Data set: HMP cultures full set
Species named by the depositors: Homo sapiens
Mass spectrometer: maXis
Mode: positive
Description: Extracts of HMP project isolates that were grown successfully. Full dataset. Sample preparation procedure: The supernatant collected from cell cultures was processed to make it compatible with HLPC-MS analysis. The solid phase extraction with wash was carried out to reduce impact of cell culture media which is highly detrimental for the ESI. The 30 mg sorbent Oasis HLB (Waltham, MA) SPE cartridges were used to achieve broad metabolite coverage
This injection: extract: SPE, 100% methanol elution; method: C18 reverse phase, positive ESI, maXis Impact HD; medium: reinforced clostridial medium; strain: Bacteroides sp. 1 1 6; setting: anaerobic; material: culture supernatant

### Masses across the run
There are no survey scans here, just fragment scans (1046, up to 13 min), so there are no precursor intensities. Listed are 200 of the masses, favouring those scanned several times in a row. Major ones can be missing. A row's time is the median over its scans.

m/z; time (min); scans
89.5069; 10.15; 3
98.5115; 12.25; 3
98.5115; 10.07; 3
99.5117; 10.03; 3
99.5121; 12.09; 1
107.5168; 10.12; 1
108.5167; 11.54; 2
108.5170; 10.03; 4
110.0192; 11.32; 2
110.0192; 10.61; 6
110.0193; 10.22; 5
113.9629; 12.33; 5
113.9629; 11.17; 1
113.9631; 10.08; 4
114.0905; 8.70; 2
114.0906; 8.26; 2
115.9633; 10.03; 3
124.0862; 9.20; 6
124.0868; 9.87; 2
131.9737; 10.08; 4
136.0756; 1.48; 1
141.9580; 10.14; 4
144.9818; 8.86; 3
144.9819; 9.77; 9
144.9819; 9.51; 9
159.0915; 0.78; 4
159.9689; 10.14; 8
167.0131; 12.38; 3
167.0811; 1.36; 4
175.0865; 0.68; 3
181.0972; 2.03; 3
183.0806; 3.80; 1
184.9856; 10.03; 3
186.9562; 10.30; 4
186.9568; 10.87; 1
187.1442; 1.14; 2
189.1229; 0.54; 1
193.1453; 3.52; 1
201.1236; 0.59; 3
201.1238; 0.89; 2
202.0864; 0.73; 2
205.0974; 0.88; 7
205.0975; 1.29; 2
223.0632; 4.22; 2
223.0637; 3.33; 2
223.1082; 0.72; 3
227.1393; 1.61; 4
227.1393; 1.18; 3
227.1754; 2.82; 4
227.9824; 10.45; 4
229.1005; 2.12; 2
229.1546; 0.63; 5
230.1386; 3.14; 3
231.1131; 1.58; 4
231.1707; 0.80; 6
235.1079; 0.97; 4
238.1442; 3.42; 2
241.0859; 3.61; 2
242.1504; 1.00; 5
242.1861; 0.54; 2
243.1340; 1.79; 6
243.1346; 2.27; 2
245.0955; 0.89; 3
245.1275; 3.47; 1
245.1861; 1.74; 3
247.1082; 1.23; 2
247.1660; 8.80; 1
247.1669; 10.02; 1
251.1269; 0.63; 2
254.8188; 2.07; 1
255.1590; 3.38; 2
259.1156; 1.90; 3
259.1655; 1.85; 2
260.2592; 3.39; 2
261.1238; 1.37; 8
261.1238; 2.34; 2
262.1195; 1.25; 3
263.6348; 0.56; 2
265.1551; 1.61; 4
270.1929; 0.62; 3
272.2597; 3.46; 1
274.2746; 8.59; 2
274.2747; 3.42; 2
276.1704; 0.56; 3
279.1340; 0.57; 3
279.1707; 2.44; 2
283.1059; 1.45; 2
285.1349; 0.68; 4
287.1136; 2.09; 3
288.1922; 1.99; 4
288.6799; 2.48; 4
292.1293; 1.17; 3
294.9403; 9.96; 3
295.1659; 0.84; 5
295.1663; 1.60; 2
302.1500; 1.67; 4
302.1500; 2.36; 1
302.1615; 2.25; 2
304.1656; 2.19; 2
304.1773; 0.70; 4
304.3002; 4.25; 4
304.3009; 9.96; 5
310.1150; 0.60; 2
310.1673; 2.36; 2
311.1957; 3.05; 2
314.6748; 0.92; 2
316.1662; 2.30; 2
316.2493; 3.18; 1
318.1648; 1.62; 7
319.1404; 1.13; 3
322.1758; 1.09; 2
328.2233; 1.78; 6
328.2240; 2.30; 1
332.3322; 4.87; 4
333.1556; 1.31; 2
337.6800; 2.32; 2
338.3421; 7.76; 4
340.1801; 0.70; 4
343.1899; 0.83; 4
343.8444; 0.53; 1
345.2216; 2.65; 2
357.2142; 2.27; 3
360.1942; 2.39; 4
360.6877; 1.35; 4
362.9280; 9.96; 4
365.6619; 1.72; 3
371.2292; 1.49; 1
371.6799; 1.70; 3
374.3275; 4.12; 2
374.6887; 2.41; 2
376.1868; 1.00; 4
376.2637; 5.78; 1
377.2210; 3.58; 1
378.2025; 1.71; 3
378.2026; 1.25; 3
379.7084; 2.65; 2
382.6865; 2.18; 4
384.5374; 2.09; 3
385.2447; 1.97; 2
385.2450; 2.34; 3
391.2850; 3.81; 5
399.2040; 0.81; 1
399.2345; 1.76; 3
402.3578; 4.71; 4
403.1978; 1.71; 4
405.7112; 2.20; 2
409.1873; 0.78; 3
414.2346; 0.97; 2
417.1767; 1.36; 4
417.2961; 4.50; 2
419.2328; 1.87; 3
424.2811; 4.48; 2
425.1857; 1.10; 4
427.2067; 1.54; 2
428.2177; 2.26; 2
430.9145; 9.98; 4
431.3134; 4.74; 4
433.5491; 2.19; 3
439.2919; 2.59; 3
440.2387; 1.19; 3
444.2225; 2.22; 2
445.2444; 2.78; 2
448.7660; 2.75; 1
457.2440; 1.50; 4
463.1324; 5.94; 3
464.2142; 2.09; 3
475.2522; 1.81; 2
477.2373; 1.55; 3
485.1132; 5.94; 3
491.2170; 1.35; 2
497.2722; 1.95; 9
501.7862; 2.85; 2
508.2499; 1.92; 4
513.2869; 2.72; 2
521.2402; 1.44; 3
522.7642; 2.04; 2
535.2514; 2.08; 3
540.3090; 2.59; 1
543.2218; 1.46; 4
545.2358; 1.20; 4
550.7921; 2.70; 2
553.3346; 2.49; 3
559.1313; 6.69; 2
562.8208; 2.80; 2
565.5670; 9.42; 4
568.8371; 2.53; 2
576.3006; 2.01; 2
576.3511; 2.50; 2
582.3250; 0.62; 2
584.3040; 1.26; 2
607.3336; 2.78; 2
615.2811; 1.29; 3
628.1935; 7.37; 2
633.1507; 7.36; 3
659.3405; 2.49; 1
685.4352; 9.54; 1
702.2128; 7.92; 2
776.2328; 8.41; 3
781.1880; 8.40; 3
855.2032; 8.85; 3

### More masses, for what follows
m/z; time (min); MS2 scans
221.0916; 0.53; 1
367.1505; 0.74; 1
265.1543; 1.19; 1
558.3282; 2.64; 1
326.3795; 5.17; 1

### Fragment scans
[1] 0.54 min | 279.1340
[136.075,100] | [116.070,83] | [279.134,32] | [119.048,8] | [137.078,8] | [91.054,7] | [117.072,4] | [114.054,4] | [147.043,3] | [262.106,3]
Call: Level 2: tyrosyl-proline | C14H18N2O4 | [M+H]+ | NC(Cc1ccc(O)cc1)C(=O)N1CCCC1C(=O)O. Compound class: Organic acids and derivatives > Carboxylic acids and derivatives.
Peak formulas, by exact mass:
279.134 precursor
262.106 C14H16NO4+
147.043 C9H7O2+
136.075 C8H10NO+ tyrosine immonium
119.048 C8H7O+
116.070 C5H10NO2+ (piece *N1CCCC1C(=O)O)
114.054 C5H8NO2+ (piece *N1CCCC1C(=O)O)
91.054 C7H7+ benzyl/tropylium

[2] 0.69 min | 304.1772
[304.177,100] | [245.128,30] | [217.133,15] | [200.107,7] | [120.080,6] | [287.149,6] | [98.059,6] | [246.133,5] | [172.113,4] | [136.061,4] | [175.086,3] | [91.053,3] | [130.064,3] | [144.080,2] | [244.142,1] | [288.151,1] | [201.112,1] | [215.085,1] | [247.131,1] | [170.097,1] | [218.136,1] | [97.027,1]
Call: Likely N=C(N)NCCCC1NC(=O)C(Cc2ccccc2)NC1=O or a close isomer (C15H21N5O2, [M+H]+). Estimated probability 0.78. Class: Carboxylic acids and derivatives.
Peak formulas, by exact mass:
304.177 precursor
287.149 C15H19N4O2+
245.128 C14H17N2O2+
244.142 C14H18N3O+
217.133 C13H17N2O+
200.107 C13H14NO+
175.086 C10H11N2O+
144.080 C10H10N+
136.061 C5H6N5+
130.064 C9H8N+
120.080 C8H10N+
98.059 C5H8NO+
91.053 C7H7+

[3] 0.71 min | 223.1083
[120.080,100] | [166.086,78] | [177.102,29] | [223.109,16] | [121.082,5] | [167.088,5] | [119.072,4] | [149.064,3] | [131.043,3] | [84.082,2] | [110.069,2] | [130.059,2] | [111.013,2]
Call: Neutral formula C11H14N2O3 ([M+H]+); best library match Glycyl-L-phenylalanine, SMILES NCC(=O)NC(Cc1ccccc1)C(=O)O. Compound class: Organic acids and derivatives > Carboxylic acids and derivatives.
Peak formulas, by exact mass:
223.109 precursor
177.102 C10H13N2O+
166.086 C9H12NO2+ (piece *NC(Cc1ccccc1)C(=O)O)
120.080 C8H10N+ phenylalanine immonium

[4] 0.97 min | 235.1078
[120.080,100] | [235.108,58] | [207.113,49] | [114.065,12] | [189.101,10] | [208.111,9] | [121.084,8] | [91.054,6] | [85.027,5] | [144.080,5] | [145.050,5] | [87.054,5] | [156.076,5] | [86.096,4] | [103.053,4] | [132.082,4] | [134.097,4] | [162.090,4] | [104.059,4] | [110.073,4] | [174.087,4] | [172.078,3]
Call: Likely CYCLO(-PHE-SER), O=C1NC(Cc2ccccc2)C(=O)NC1CO or a close isomer (C12H14N2O3, [M+H]+). Estimated probability 0.71.
Peak formulas, by exact mass:
235.108 precursor
207.113 C11H15N2O2+
189.101 C11H13N2O+
144.080 C10H10N+
120.080 C8H10N+
91.054 C7H7+
85.027 C4H5O2+

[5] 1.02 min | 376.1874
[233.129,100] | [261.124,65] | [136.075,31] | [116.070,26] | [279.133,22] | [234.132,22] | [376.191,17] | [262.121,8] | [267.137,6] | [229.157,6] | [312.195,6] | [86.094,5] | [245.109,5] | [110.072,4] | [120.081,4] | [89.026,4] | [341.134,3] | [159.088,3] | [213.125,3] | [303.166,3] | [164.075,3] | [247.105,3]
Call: Likely Pro-Tyr-Pro, O=C(NC(Cc1ccc(O)cc1)C(=O)N1CCCC1C(=O)O)C1CCCN1 or a close isomer (C19H25N3O5, [M+H]+). Estimated probability 0.72.
Peak formulas, by exact mass:
279.133 C14H19N2O4+
267.137 C18H19O2+
262.121 C18H16NO+
261.124 C14H17N2O3+
233.129 C13H17N2O2+
136.075 C8H10NO+
116.070 C5H10NO2+

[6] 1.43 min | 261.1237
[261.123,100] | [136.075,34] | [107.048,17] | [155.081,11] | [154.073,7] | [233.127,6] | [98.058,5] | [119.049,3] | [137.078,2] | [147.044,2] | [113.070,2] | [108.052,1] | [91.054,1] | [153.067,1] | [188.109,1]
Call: cyclo(tyrosyl-prolyl), C14H16N2O3, [M+H]+, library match (level 2). SMILES O=C1C(Cc2ccc(O)cc2)N=C(O)C2CCCN12.
Peak formulas, by exact mass:
261.123 precursor
233.127 C13H17N2O2+
155.081 C7H11N2O2+ (piece *C1N=C(O)C2CCCN2C1=O)
154.073 C7H10N2O2+•
147.044 C9H7O2+
136.075 C8H10NO+ tyrosine immonium
119.049 C8H7O+
113.070 C5H9N2O+
107.048 C7H7O+ hydroxybenzyl
91.054 C7H7+ benzyl/tropylium

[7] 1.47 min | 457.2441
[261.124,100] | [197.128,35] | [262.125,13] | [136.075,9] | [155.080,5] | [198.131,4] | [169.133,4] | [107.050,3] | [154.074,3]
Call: Tentatively Mabetailiamide, CC(C)C1NC(=O)C2CCCN2C(=O)C(Cc2ccc(O)cc2)NC(=O)C2CCCN2C1=O or a related isomer (C24H32N4O5, [M+H]+). Estimated probability 0.60.
Peak formulas, by exact mass:
261.124 C14H17N2O3+
197.128 C10H17N2O2+
169.133 C9H17N2O+
136.075 C8H10NO+

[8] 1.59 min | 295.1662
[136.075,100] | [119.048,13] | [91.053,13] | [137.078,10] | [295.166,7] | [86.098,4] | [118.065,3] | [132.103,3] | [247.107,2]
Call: C15H22N2O4, seen as [M+H]+. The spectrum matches H-Tyr-Leu-OH, CC(C)CC(NC(=O)C(N)Cc1ccc(O)cc1)C(=O)O (MSI level 2). The isomer H-Tyr-Ile-OH (CCC(C)C(NC(=O)C(N)Cc1ccc(O)cc1)C(=O)O) fits about as well. Compound class: Organic acids and derivatives > Carboxylic acids and derivatives.
Peak formulas, by exact mass:
295.166 precursor
136.075 C8H10NO+
132.103 C6H14NO2+
119.048 C8H7O+
91.053 C7H7+

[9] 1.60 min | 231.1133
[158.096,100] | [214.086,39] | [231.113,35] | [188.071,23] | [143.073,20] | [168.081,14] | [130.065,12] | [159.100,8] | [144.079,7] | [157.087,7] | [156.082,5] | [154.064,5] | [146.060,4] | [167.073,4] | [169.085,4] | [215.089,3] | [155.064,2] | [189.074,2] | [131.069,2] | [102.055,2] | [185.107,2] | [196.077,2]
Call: Level 2: Tetrahydroharman-3-carboxylic acid | C13H14N2O2 | [M+H]+ | c12c([nH]c3ccccc13)C(C)NC(C(=O)O)C2. (Alkaloids and derivatives > Harmala alkaloids).
Peak formulas, by exact mass:
231.113 precursor
214.086 C13H12NO2+
188.071 C11H10NO2+
185.107 C12H13N2+
168.081 C12H10N+
158.096 C11H12N+
154.064 C11H8N+
146.060 C9H8NO+
143.073 C10H9N+•
130.065 C9H8N+ indolylmethyl (quinolinium)
102.055 C4H8NO2+

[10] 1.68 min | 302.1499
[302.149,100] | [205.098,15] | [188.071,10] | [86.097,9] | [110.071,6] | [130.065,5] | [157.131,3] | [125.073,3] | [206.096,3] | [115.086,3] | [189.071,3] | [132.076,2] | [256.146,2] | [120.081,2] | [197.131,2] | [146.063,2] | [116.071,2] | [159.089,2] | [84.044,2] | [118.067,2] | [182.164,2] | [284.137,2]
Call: Likely prolyltryptophan, O=C(O)C(Cc1c[nH]c2ccccc12)NC(=O)C1CCCN1 or a close isomer (C16H19N3O3, [M+H]+). Estimated probability 0.77. Class: Carboxylic acids and derivatives.
Peak formulas, by exact mass:
302.149 precursor
284.137 C16H18N3O2+
206.096 C15H12N+
205.098 C11H13N2O2+
197.131 C15H17+
188.071 C11H10NO2+
132.076 C4H10N3O2+
130.065 C9H8N+
120.081 C8H10N+
116.071 C5H10NO2+
115.086 C5H11N2O+
110.071 C5H8N3+
86.097 C5H12N+
84.044 C4H6NO+

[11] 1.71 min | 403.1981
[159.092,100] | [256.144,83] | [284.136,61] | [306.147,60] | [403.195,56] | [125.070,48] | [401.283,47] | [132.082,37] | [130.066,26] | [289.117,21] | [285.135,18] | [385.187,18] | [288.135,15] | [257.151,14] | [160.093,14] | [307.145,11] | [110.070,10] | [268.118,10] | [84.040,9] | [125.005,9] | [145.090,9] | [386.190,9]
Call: Tentatively CC(O)C(NC(=O)C(Cc1c[nH]c2ccccc12)NC(=O)C1CCCN1)C(=O)O or a related isomer (C20H26N4O5, [M+H]+). Estimated probability 0.62. Class: Carboxylic acids and derivatives.
Peak formulas, by exact mass:
403.195 precursor
385.187 C20H25N4O4+
307.145 C19H19N2O2+
289.117 C15H17N2O4+
284.136 C13H20N2O5+•
268.118 C13H18NO5+
256.144 C15H18N3O+
159.092 C10H11N2+
130.066 C9H8N+
125.070 C6H9N2O+

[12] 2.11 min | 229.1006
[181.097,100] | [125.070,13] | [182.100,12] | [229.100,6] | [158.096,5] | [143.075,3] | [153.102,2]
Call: Tentatively cyclo(methionylpropyl), CSCCC1NC(=O)C2CCCN2C1=O or a related isomer (C10H16N2O2S, [M+H]+). Estimated probability 0.59.
Peak formulas, by exact mass:
229.100 precursor
181.097 C9H13N2O2+
125.070 C6H9N2O+

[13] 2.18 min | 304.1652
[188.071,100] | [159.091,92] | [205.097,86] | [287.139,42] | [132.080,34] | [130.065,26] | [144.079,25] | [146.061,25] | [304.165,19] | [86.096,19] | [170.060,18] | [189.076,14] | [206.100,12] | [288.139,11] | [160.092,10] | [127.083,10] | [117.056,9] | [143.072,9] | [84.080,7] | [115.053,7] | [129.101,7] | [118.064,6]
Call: Tentatively tryptophylvaline, CC(C)C(NC(=O)C(N)Cc1c[nH]c2ccccc12)C(=O)O or a related isomer (C16H21N3O3, [M+H]+). Estimated probability 0.56. Class: Carboxylic acids and derivatives.
Peak formulas, by exact mass:
304.165 precursor
287.139 C16H19N2O3+
205.097 C11H13N2O2+
188.071 C11H10NO2+
170.060 C11H8NO+
159.091 C10H11N2+
132.080 C9H10N+
130.065 C9H8N+
129.101 C6H13N2O+
118.064 C8H8N+
115.053 C9H7+
86.096 C5H12N+
84.080 C5H10N+

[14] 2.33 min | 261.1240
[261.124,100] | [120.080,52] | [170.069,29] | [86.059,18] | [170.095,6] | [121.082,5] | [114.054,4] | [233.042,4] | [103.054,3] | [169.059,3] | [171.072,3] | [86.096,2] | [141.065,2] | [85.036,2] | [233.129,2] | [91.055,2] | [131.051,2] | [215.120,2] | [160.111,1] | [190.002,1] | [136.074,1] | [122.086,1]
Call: Level 3: C14H16N2O3 | [M+H]+ | cyclo(Phe-4-Hyp) or isomer | O=C1NC(Cc2ccccc2)C(=O)N2CC(O)CC12 Could also be cyclo(-L-Phe-D-6-Hyp) (O=C1C(Cc2ccccc2)NC(=O)C2(O)CCCN12). Belongs to Carboxylic acids and derivatives.
Peak formulas, by exact mass:
261.124 precursor
233.129 C13H17N2O2+
170.069 C7H10N2O3+•
120.080 C8H10N+
114.054 C5H8NO2+
103.054 C8H7+

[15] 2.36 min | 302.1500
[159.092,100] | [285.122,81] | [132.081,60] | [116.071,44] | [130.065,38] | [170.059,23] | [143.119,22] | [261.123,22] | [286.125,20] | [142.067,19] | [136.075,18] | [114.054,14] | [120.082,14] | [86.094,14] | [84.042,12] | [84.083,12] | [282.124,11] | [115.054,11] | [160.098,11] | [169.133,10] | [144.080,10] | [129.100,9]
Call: Likely trp-pro, NC(Cc1c[nH]c2ccccc12)C(=O)N1CCCC1C(=O)O or a close isomer (C16H19N3O3, [M+H]+). Estimated probability 0.79. Class: Carboxylic acids and derivatives.
Peak formulas, by exact mass:
285.122 C16H17N2O3+
261.123 C14H17N2O3+
170.059 C11H8NO+
160.098 C10H12N2+•
159.092 C10H11N2+
144.080 C10H10N+
143.119 C7H15N2O+
136.075 C8H10NO+
132.081 C9H10N+
130.065 C9H8N+
116.071 C5H10NO2+
115.054 C9H7+
114.054 C5H8NO2+

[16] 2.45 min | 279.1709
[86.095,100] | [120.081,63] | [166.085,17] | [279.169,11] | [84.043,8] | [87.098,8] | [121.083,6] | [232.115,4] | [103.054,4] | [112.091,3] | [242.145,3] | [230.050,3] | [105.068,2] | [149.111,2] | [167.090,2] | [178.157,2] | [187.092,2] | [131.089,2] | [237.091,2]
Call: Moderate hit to H-Leu-Phe-OH, CC(C)CC(N)C(=O)NC(Cc1ccccc1)C(=O)O; C15H22N2O3 as [M+H]+. The formula is firmer than the structure.
Peak formulas, by exact mass:
279.169 precursor
166.085 C9H12NO2+
120.081 C8H10N+
86.095 C5H12N+
84.043 C4H6NO+

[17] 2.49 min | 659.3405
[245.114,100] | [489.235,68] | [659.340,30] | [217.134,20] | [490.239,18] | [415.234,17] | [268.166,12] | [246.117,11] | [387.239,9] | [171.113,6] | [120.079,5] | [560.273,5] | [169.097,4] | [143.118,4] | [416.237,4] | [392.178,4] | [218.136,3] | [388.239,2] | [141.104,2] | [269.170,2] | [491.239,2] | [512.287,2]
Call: Likely CC(NC(=O)C(N)C(C)C)C(=O)N1CCCC1C(=O)NC(Cc1ccccc1)C(=O)N1CCCC1C(=O)NC(CCC(=O)O)C(=O)O or a close isomer (C32H46N6O9, [M+H]+). Estimated probability 0.79. Class: Carboxylic acids and derivatives.
Peak formulas, by exact mass:
659.340 precursor
268.166 C13H22N3O3+
217.134 C13H17N2O+
171.113 C8H15N2O2+
169.097 C8H13N2O2+
143.118 C7H15N2O+

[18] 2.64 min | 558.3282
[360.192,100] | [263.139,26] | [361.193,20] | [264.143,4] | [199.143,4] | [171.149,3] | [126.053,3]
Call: Likely CC(C)C(N)C(=O)NC(C(=O)N1CCCC1C(=O)N1CCCC1C(=O)NC(Cc1ccccc1)C(=O)O)C(C)C or a close isomer (C29H43N5O6, [M+H]+). Estimated probability 0.78. Class: Polypeptides.
Peak formulas, by exact mass:
360.192 C19H26N3O4+
263.139 C14H19N2O3+

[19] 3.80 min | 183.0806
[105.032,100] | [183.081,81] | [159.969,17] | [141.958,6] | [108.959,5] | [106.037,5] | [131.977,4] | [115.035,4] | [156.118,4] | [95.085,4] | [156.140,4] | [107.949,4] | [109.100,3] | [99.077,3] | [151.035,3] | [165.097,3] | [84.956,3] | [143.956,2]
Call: Likely Benzophenone, O=C(c1ccccc1)c1ccccc1 (C13H10O, [M+H]+). This scan alone may not settle the call. Estimated probability 0.87.
Peak formulas, by exact mass:
183.081 precursor
105.032 C7H5O+ benzoyl
Possible structures for C13H10O [M+H]+ (probability):
Benzophenone, O=C(c1ccccc1)c1ccccc1 0.87
something else 0.13

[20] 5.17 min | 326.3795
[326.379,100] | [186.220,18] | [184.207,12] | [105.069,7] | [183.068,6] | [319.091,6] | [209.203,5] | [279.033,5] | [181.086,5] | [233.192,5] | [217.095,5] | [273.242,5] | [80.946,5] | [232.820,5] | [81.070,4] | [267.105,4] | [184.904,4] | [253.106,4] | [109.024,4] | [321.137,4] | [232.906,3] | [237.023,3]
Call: Tentatively Didecyl-dimethylammonium, CCCCCCCCCC[N+](C)(C)CCCCCCCCCC or a related isomer (C22H48N, [M]+).

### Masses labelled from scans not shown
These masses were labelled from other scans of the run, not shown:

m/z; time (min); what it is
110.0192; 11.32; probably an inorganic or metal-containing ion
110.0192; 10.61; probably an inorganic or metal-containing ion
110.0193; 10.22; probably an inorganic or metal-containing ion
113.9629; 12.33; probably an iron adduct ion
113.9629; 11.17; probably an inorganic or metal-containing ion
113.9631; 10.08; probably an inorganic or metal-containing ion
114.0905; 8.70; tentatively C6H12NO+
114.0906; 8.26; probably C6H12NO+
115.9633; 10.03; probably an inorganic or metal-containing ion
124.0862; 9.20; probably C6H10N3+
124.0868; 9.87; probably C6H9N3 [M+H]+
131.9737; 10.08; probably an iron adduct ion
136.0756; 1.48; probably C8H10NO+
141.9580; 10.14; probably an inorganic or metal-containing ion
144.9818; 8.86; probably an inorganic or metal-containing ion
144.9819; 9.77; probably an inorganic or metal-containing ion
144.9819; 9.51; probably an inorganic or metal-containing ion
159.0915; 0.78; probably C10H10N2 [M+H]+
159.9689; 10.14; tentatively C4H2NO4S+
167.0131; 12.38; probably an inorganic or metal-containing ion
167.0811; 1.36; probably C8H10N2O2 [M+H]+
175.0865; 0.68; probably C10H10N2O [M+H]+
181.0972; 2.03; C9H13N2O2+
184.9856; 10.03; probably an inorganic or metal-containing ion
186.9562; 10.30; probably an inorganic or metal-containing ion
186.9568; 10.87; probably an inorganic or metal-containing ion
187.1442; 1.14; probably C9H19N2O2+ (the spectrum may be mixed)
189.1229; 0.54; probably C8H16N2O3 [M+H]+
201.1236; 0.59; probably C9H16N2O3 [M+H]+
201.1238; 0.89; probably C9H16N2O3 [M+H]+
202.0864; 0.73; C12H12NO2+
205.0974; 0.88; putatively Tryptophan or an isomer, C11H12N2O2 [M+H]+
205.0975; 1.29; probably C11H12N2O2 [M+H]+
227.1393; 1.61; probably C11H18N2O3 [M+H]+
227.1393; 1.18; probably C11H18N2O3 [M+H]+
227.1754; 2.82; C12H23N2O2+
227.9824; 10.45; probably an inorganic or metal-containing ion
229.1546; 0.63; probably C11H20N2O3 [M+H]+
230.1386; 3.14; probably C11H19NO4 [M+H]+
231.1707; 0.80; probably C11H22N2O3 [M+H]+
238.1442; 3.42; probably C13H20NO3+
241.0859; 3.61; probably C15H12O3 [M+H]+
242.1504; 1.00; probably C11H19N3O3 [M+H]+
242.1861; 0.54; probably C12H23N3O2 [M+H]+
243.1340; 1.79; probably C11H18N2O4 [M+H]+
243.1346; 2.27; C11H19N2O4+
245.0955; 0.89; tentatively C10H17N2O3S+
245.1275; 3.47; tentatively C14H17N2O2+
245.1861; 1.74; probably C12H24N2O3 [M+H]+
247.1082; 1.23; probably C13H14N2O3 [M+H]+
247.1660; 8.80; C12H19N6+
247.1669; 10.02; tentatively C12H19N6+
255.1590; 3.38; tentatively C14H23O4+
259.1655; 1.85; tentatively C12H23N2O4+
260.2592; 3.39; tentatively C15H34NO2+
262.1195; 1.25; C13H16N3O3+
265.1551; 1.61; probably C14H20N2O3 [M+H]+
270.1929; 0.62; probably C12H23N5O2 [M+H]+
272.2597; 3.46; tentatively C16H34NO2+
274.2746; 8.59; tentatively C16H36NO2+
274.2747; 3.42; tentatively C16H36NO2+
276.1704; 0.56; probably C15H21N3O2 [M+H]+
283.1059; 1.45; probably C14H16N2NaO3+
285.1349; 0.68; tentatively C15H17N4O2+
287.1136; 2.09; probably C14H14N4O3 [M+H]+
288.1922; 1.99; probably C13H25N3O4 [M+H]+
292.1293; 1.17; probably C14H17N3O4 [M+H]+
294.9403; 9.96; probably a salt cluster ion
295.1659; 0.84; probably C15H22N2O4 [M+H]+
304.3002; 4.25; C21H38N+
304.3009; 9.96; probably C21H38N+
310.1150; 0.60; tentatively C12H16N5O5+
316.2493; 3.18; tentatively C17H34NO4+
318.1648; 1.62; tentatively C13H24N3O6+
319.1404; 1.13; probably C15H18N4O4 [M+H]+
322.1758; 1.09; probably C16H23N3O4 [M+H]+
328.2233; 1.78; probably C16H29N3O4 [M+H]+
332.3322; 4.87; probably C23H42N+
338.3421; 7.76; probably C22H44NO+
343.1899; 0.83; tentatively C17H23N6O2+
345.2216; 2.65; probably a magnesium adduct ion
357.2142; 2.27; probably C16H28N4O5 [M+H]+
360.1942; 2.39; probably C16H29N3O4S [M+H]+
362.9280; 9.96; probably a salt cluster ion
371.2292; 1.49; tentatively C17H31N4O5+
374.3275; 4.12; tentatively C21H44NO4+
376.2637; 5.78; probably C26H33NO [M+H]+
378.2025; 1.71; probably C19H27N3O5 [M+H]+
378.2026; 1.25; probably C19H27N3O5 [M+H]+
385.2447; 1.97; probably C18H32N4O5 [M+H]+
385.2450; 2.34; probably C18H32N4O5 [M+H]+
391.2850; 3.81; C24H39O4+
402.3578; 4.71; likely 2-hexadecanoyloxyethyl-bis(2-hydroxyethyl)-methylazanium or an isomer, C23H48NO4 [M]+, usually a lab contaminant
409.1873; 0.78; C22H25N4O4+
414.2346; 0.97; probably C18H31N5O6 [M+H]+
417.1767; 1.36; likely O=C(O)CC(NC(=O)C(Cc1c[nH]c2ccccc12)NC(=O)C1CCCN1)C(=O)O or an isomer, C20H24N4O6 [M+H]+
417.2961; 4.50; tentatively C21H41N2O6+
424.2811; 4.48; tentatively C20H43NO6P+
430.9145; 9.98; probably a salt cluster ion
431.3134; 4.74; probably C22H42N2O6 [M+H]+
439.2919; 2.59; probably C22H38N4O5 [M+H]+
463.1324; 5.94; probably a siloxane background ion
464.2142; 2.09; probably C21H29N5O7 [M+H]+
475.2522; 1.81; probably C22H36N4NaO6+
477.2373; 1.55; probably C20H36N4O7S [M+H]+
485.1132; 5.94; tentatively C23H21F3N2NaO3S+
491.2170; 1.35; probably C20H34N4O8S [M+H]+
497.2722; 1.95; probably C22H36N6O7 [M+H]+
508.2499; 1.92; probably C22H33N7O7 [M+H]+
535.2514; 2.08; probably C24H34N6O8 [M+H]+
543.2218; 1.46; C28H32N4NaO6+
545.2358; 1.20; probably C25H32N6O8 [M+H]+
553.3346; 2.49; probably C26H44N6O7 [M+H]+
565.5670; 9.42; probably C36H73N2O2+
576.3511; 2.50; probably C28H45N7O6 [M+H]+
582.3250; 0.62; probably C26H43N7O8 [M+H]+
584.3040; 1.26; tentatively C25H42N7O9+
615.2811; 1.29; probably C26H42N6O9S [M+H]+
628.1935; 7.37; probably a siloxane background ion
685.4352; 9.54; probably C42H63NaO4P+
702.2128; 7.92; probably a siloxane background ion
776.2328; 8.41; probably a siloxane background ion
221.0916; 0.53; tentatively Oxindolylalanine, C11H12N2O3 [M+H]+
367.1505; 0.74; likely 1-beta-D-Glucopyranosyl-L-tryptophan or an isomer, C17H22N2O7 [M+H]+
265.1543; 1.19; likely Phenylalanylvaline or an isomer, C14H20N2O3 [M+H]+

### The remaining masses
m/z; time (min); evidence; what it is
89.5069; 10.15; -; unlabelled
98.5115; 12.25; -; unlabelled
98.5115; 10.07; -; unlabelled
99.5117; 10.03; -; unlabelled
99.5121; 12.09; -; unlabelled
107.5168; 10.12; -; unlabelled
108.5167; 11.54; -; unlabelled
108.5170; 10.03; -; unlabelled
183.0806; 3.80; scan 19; likely Benzophenone, C13H10O [M+H]+, usually a lab contaminant
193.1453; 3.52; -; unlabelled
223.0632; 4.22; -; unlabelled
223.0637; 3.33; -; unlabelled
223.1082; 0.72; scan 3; putatively Glycyl-L-phenylalanine, C11H14N2O3 [M+H]+
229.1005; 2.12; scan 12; tentatively cyclo(methionylpropyl) or an isomer, C10H16N2O2S [M+H]+
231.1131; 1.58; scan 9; putatively Tetrahydroharman-3-carboxylic acid, C13H14N2O2 [M+H]+
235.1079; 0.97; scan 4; likely CYCLO(-PHE-SER) or an isomer, C12H14N2O3 [M+H]+
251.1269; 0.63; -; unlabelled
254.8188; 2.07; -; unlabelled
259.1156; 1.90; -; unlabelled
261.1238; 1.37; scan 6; putatively cyclo(tyrosyl-prolyl), C14H16N2O3 [M+H]+
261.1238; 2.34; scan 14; tentatively cyclo(Phe-4-Hyp) or an isomer, C14H16N2O3 [M+H]+
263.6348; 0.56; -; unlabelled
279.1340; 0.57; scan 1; putatively tyrosyl-proline, C14H18N2O4 [M+H]+
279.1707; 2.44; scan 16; tentatively H-Leu-Phe-OH or an isomer, C15H22N2O3 [M+H]+
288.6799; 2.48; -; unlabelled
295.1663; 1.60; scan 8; putatively H-Tyr-Leu-OH or an isomer, C15H22N2O4 [M+H]+
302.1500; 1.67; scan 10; likely prolyltryptophan or an isomer, C16H19N3O3 [M+H]+
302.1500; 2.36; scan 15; likely trp-pro or an isomer, C16H19N3O3 [M+H]+
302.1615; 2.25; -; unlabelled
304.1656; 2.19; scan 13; tentatively tryptophylvaline or an isomer, C16H21N3O3 [M+H]+
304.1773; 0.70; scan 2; likely N=C(N)NCCCC1NC(=O)C(Cc2ccccc2)NC1=O or an isomer, C15H21N5O2 [M+H]+
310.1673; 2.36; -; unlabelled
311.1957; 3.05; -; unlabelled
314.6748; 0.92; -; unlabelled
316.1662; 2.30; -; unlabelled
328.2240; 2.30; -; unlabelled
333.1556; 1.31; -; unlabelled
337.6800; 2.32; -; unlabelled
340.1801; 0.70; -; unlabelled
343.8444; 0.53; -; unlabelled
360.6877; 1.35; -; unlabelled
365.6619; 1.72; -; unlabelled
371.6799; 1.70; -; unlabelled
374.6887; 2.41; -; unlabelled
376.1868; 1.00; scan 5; likely Pro-Tyr-Pro or an isomer, C19H25N3O5 [M+H]+
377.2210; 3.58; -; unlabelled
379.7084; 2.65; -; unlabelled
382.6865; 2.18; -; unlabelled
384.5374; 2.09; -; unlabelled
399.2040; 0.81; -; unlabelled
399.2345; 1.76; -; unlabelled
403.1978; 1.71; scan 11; tentatively CC(O)C(NC(=O)C(Cc1c[nH]c2ccccc12)NC(=O)C1CCCN1)C(=O)O or an isomer, C20H26N4O5 [M+H]+
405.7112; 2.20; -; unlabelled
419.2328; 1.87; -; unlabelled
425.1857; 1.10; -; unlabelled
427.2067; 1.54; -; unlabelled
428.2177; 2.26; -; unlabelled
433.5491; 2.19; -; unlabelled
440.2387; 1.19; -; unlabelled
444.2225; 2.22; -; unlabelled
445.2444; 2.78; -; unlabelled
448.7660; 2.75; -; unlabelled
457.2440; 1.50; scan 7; tentatively Mabetailiamide or an isomer, C24H32N4O5 [M+H]+
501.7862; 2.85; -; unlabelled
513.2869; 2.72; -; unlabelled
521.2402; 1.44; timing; probably [2M+H]+ of the molecule that gives 261.1238 (putatively cyclo(tyrosyl-prolyl))
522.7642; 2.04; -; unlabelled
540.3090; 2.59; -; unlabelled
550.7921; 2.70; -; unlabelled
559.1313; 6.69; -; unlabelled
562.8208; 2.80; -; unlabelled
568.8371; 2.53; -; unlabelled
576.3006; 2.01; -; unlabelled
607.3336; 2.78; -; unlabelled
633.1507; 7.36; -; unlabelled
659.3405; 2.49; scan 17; likely CC(NC(=O)C(N)C(C)C)C(=O)N1CCCC1C(=O)NC(Cc1ccccc1)C(=O)N1CCCC1C(=O)NC(CCC(=O)O)C(=O)O or an isomer, C32H46N6O9 [M+H]+
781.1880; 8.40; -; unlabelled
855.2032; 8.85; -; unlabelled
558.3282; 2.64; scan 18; likely CC(C)C(N)C(=O)NC(C(=O)N1CCCC1C(=O)N1CCCC1C(=O)NC(Cc1ccccc1)C(=O)O)C(C)C or an isomer, C29H43N5O6 [M+H]+
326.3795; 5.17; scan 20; tentatively Didecyl-dimethylammonium or an isomer, C22H48N [M]+, usually a lab contaminant

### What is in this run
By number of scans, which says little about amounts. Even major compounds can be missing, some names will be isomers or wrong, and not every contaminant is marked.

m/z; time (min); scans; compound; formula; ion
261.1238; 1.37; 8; putatively cyclo(tyrosyl-prolyl); C14H16N2O3; [M+H]+
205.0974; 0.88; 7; putatively Tryptophan or an isomer; C11H12N2O2; [M+H]+
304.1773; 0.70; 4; likely N=C(N)NCCCC1NC(=O)C(Cc2ccccc2)NC1=O or an isomer; C15H21N5O2; [M+H]+
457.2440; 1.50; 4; tentatively Mabetailiamide or an isomer; C24H32N4O5; [M+H]+
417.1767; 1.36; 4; likely O=C(O)CC(NC(=O)C(Cc1c[nH]c2ccccc12)NC(=O)C1CCCN1)C(=O)O or an isomer; C20H24N4O6; [M+H]+
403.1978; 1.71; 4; tentatively CC(O)C(NC(=O)C(Cc1c[nH]c2ccccc12)NC(=O)C1CCCN1)C(=O)O or an isomer; C20H26N4O5; [M+H]+
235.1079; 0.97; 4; likely CYCLO(-PHE-SER) or an isomer; C12H14N2O3; [M+H]+
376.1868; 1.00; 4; likely Pro-Tyr-Pro or an isomer; C19H25N3O5; [M+H]+
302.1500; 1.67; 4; likely prolyltryptophan or an isomer; C16H19N3O3; [M+H]+
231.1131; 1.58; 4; putatively Tetrahydroharman-3-carboxylic acid; C13H14N2O2; [M+H]+
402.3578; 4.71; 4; likely 2-hexadecanoyloxyethyl-bis(2-hydroxyethyl)-methylazanium or an isomer, usually a lab contaminant; C23H48NO4; [M]+
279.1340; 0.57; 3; putatively tyrosyl-proline; C14H18N2O4; [M+H]+
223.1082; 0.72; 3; putatively Glycyl-L-phenylalanine; C11H14N2O3; [M+H]+
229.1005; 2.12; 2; tentatively cyclo(methionylpropyl) or an isomer; C10H16N2O2S; [M+H]+
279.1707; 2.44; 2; tentatively H-Leu-Phe-OH or an isomer; C15H22N2O3; [M+H]+
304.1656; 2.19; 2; tentatively tryptophylvaline or an isomer; C16H21N3O3; [M+H]+
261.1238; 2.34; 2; tentatively cyclo(Phe-4-Hyp) or an isomer; C14H16N2O3; [M+H]+
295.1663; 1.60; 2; putatively H-Tyr-Leu-OH or an isomer; C15H22N2O4; [M+H]+
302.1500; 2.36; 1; likely trp-pro or an isomer; C16H19N3O3; [M+H]+
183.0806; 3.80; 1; likely Benzophenone, usually a lab contaminant; C13H10O; [M+H]+
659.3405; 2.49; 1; likely CC(NC(=O)C(N)C(C)C)C(=O)N1CCCC1C(=O)NC(Cc1ccccc1)C(=O)N1CCCC1C(=O)NC(CCC(=O)O)C(=O)O or an isomer; C32H46N6O9; [M+H]+
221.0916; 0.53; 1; tentatively Oxindolylalanine; C11H12N2O3; [M+H]+
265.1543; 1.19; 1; likely Phenylalanylvaline or an isomer; C14H20N2O3; [M+H]+
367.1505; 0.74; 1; likely 1-beta-D-Glucopyranosyl-L-tryptophan or an isomer; C17H22N2O7; [M+H]+
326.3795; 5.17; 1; tentatively Didecyl-dimethylammonium or an isomer, usually a lab contaminant; C22H48N; [M]+
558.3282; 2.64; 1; likely CC(C)C(N)C(=O)NC(C(=O)N1CCCC1C(=O)N1CCCC1C(=O)NC(Cc1ccccc1)C(=O)O)C(C)C or an isomer; C29H43N5O6; [M+H]+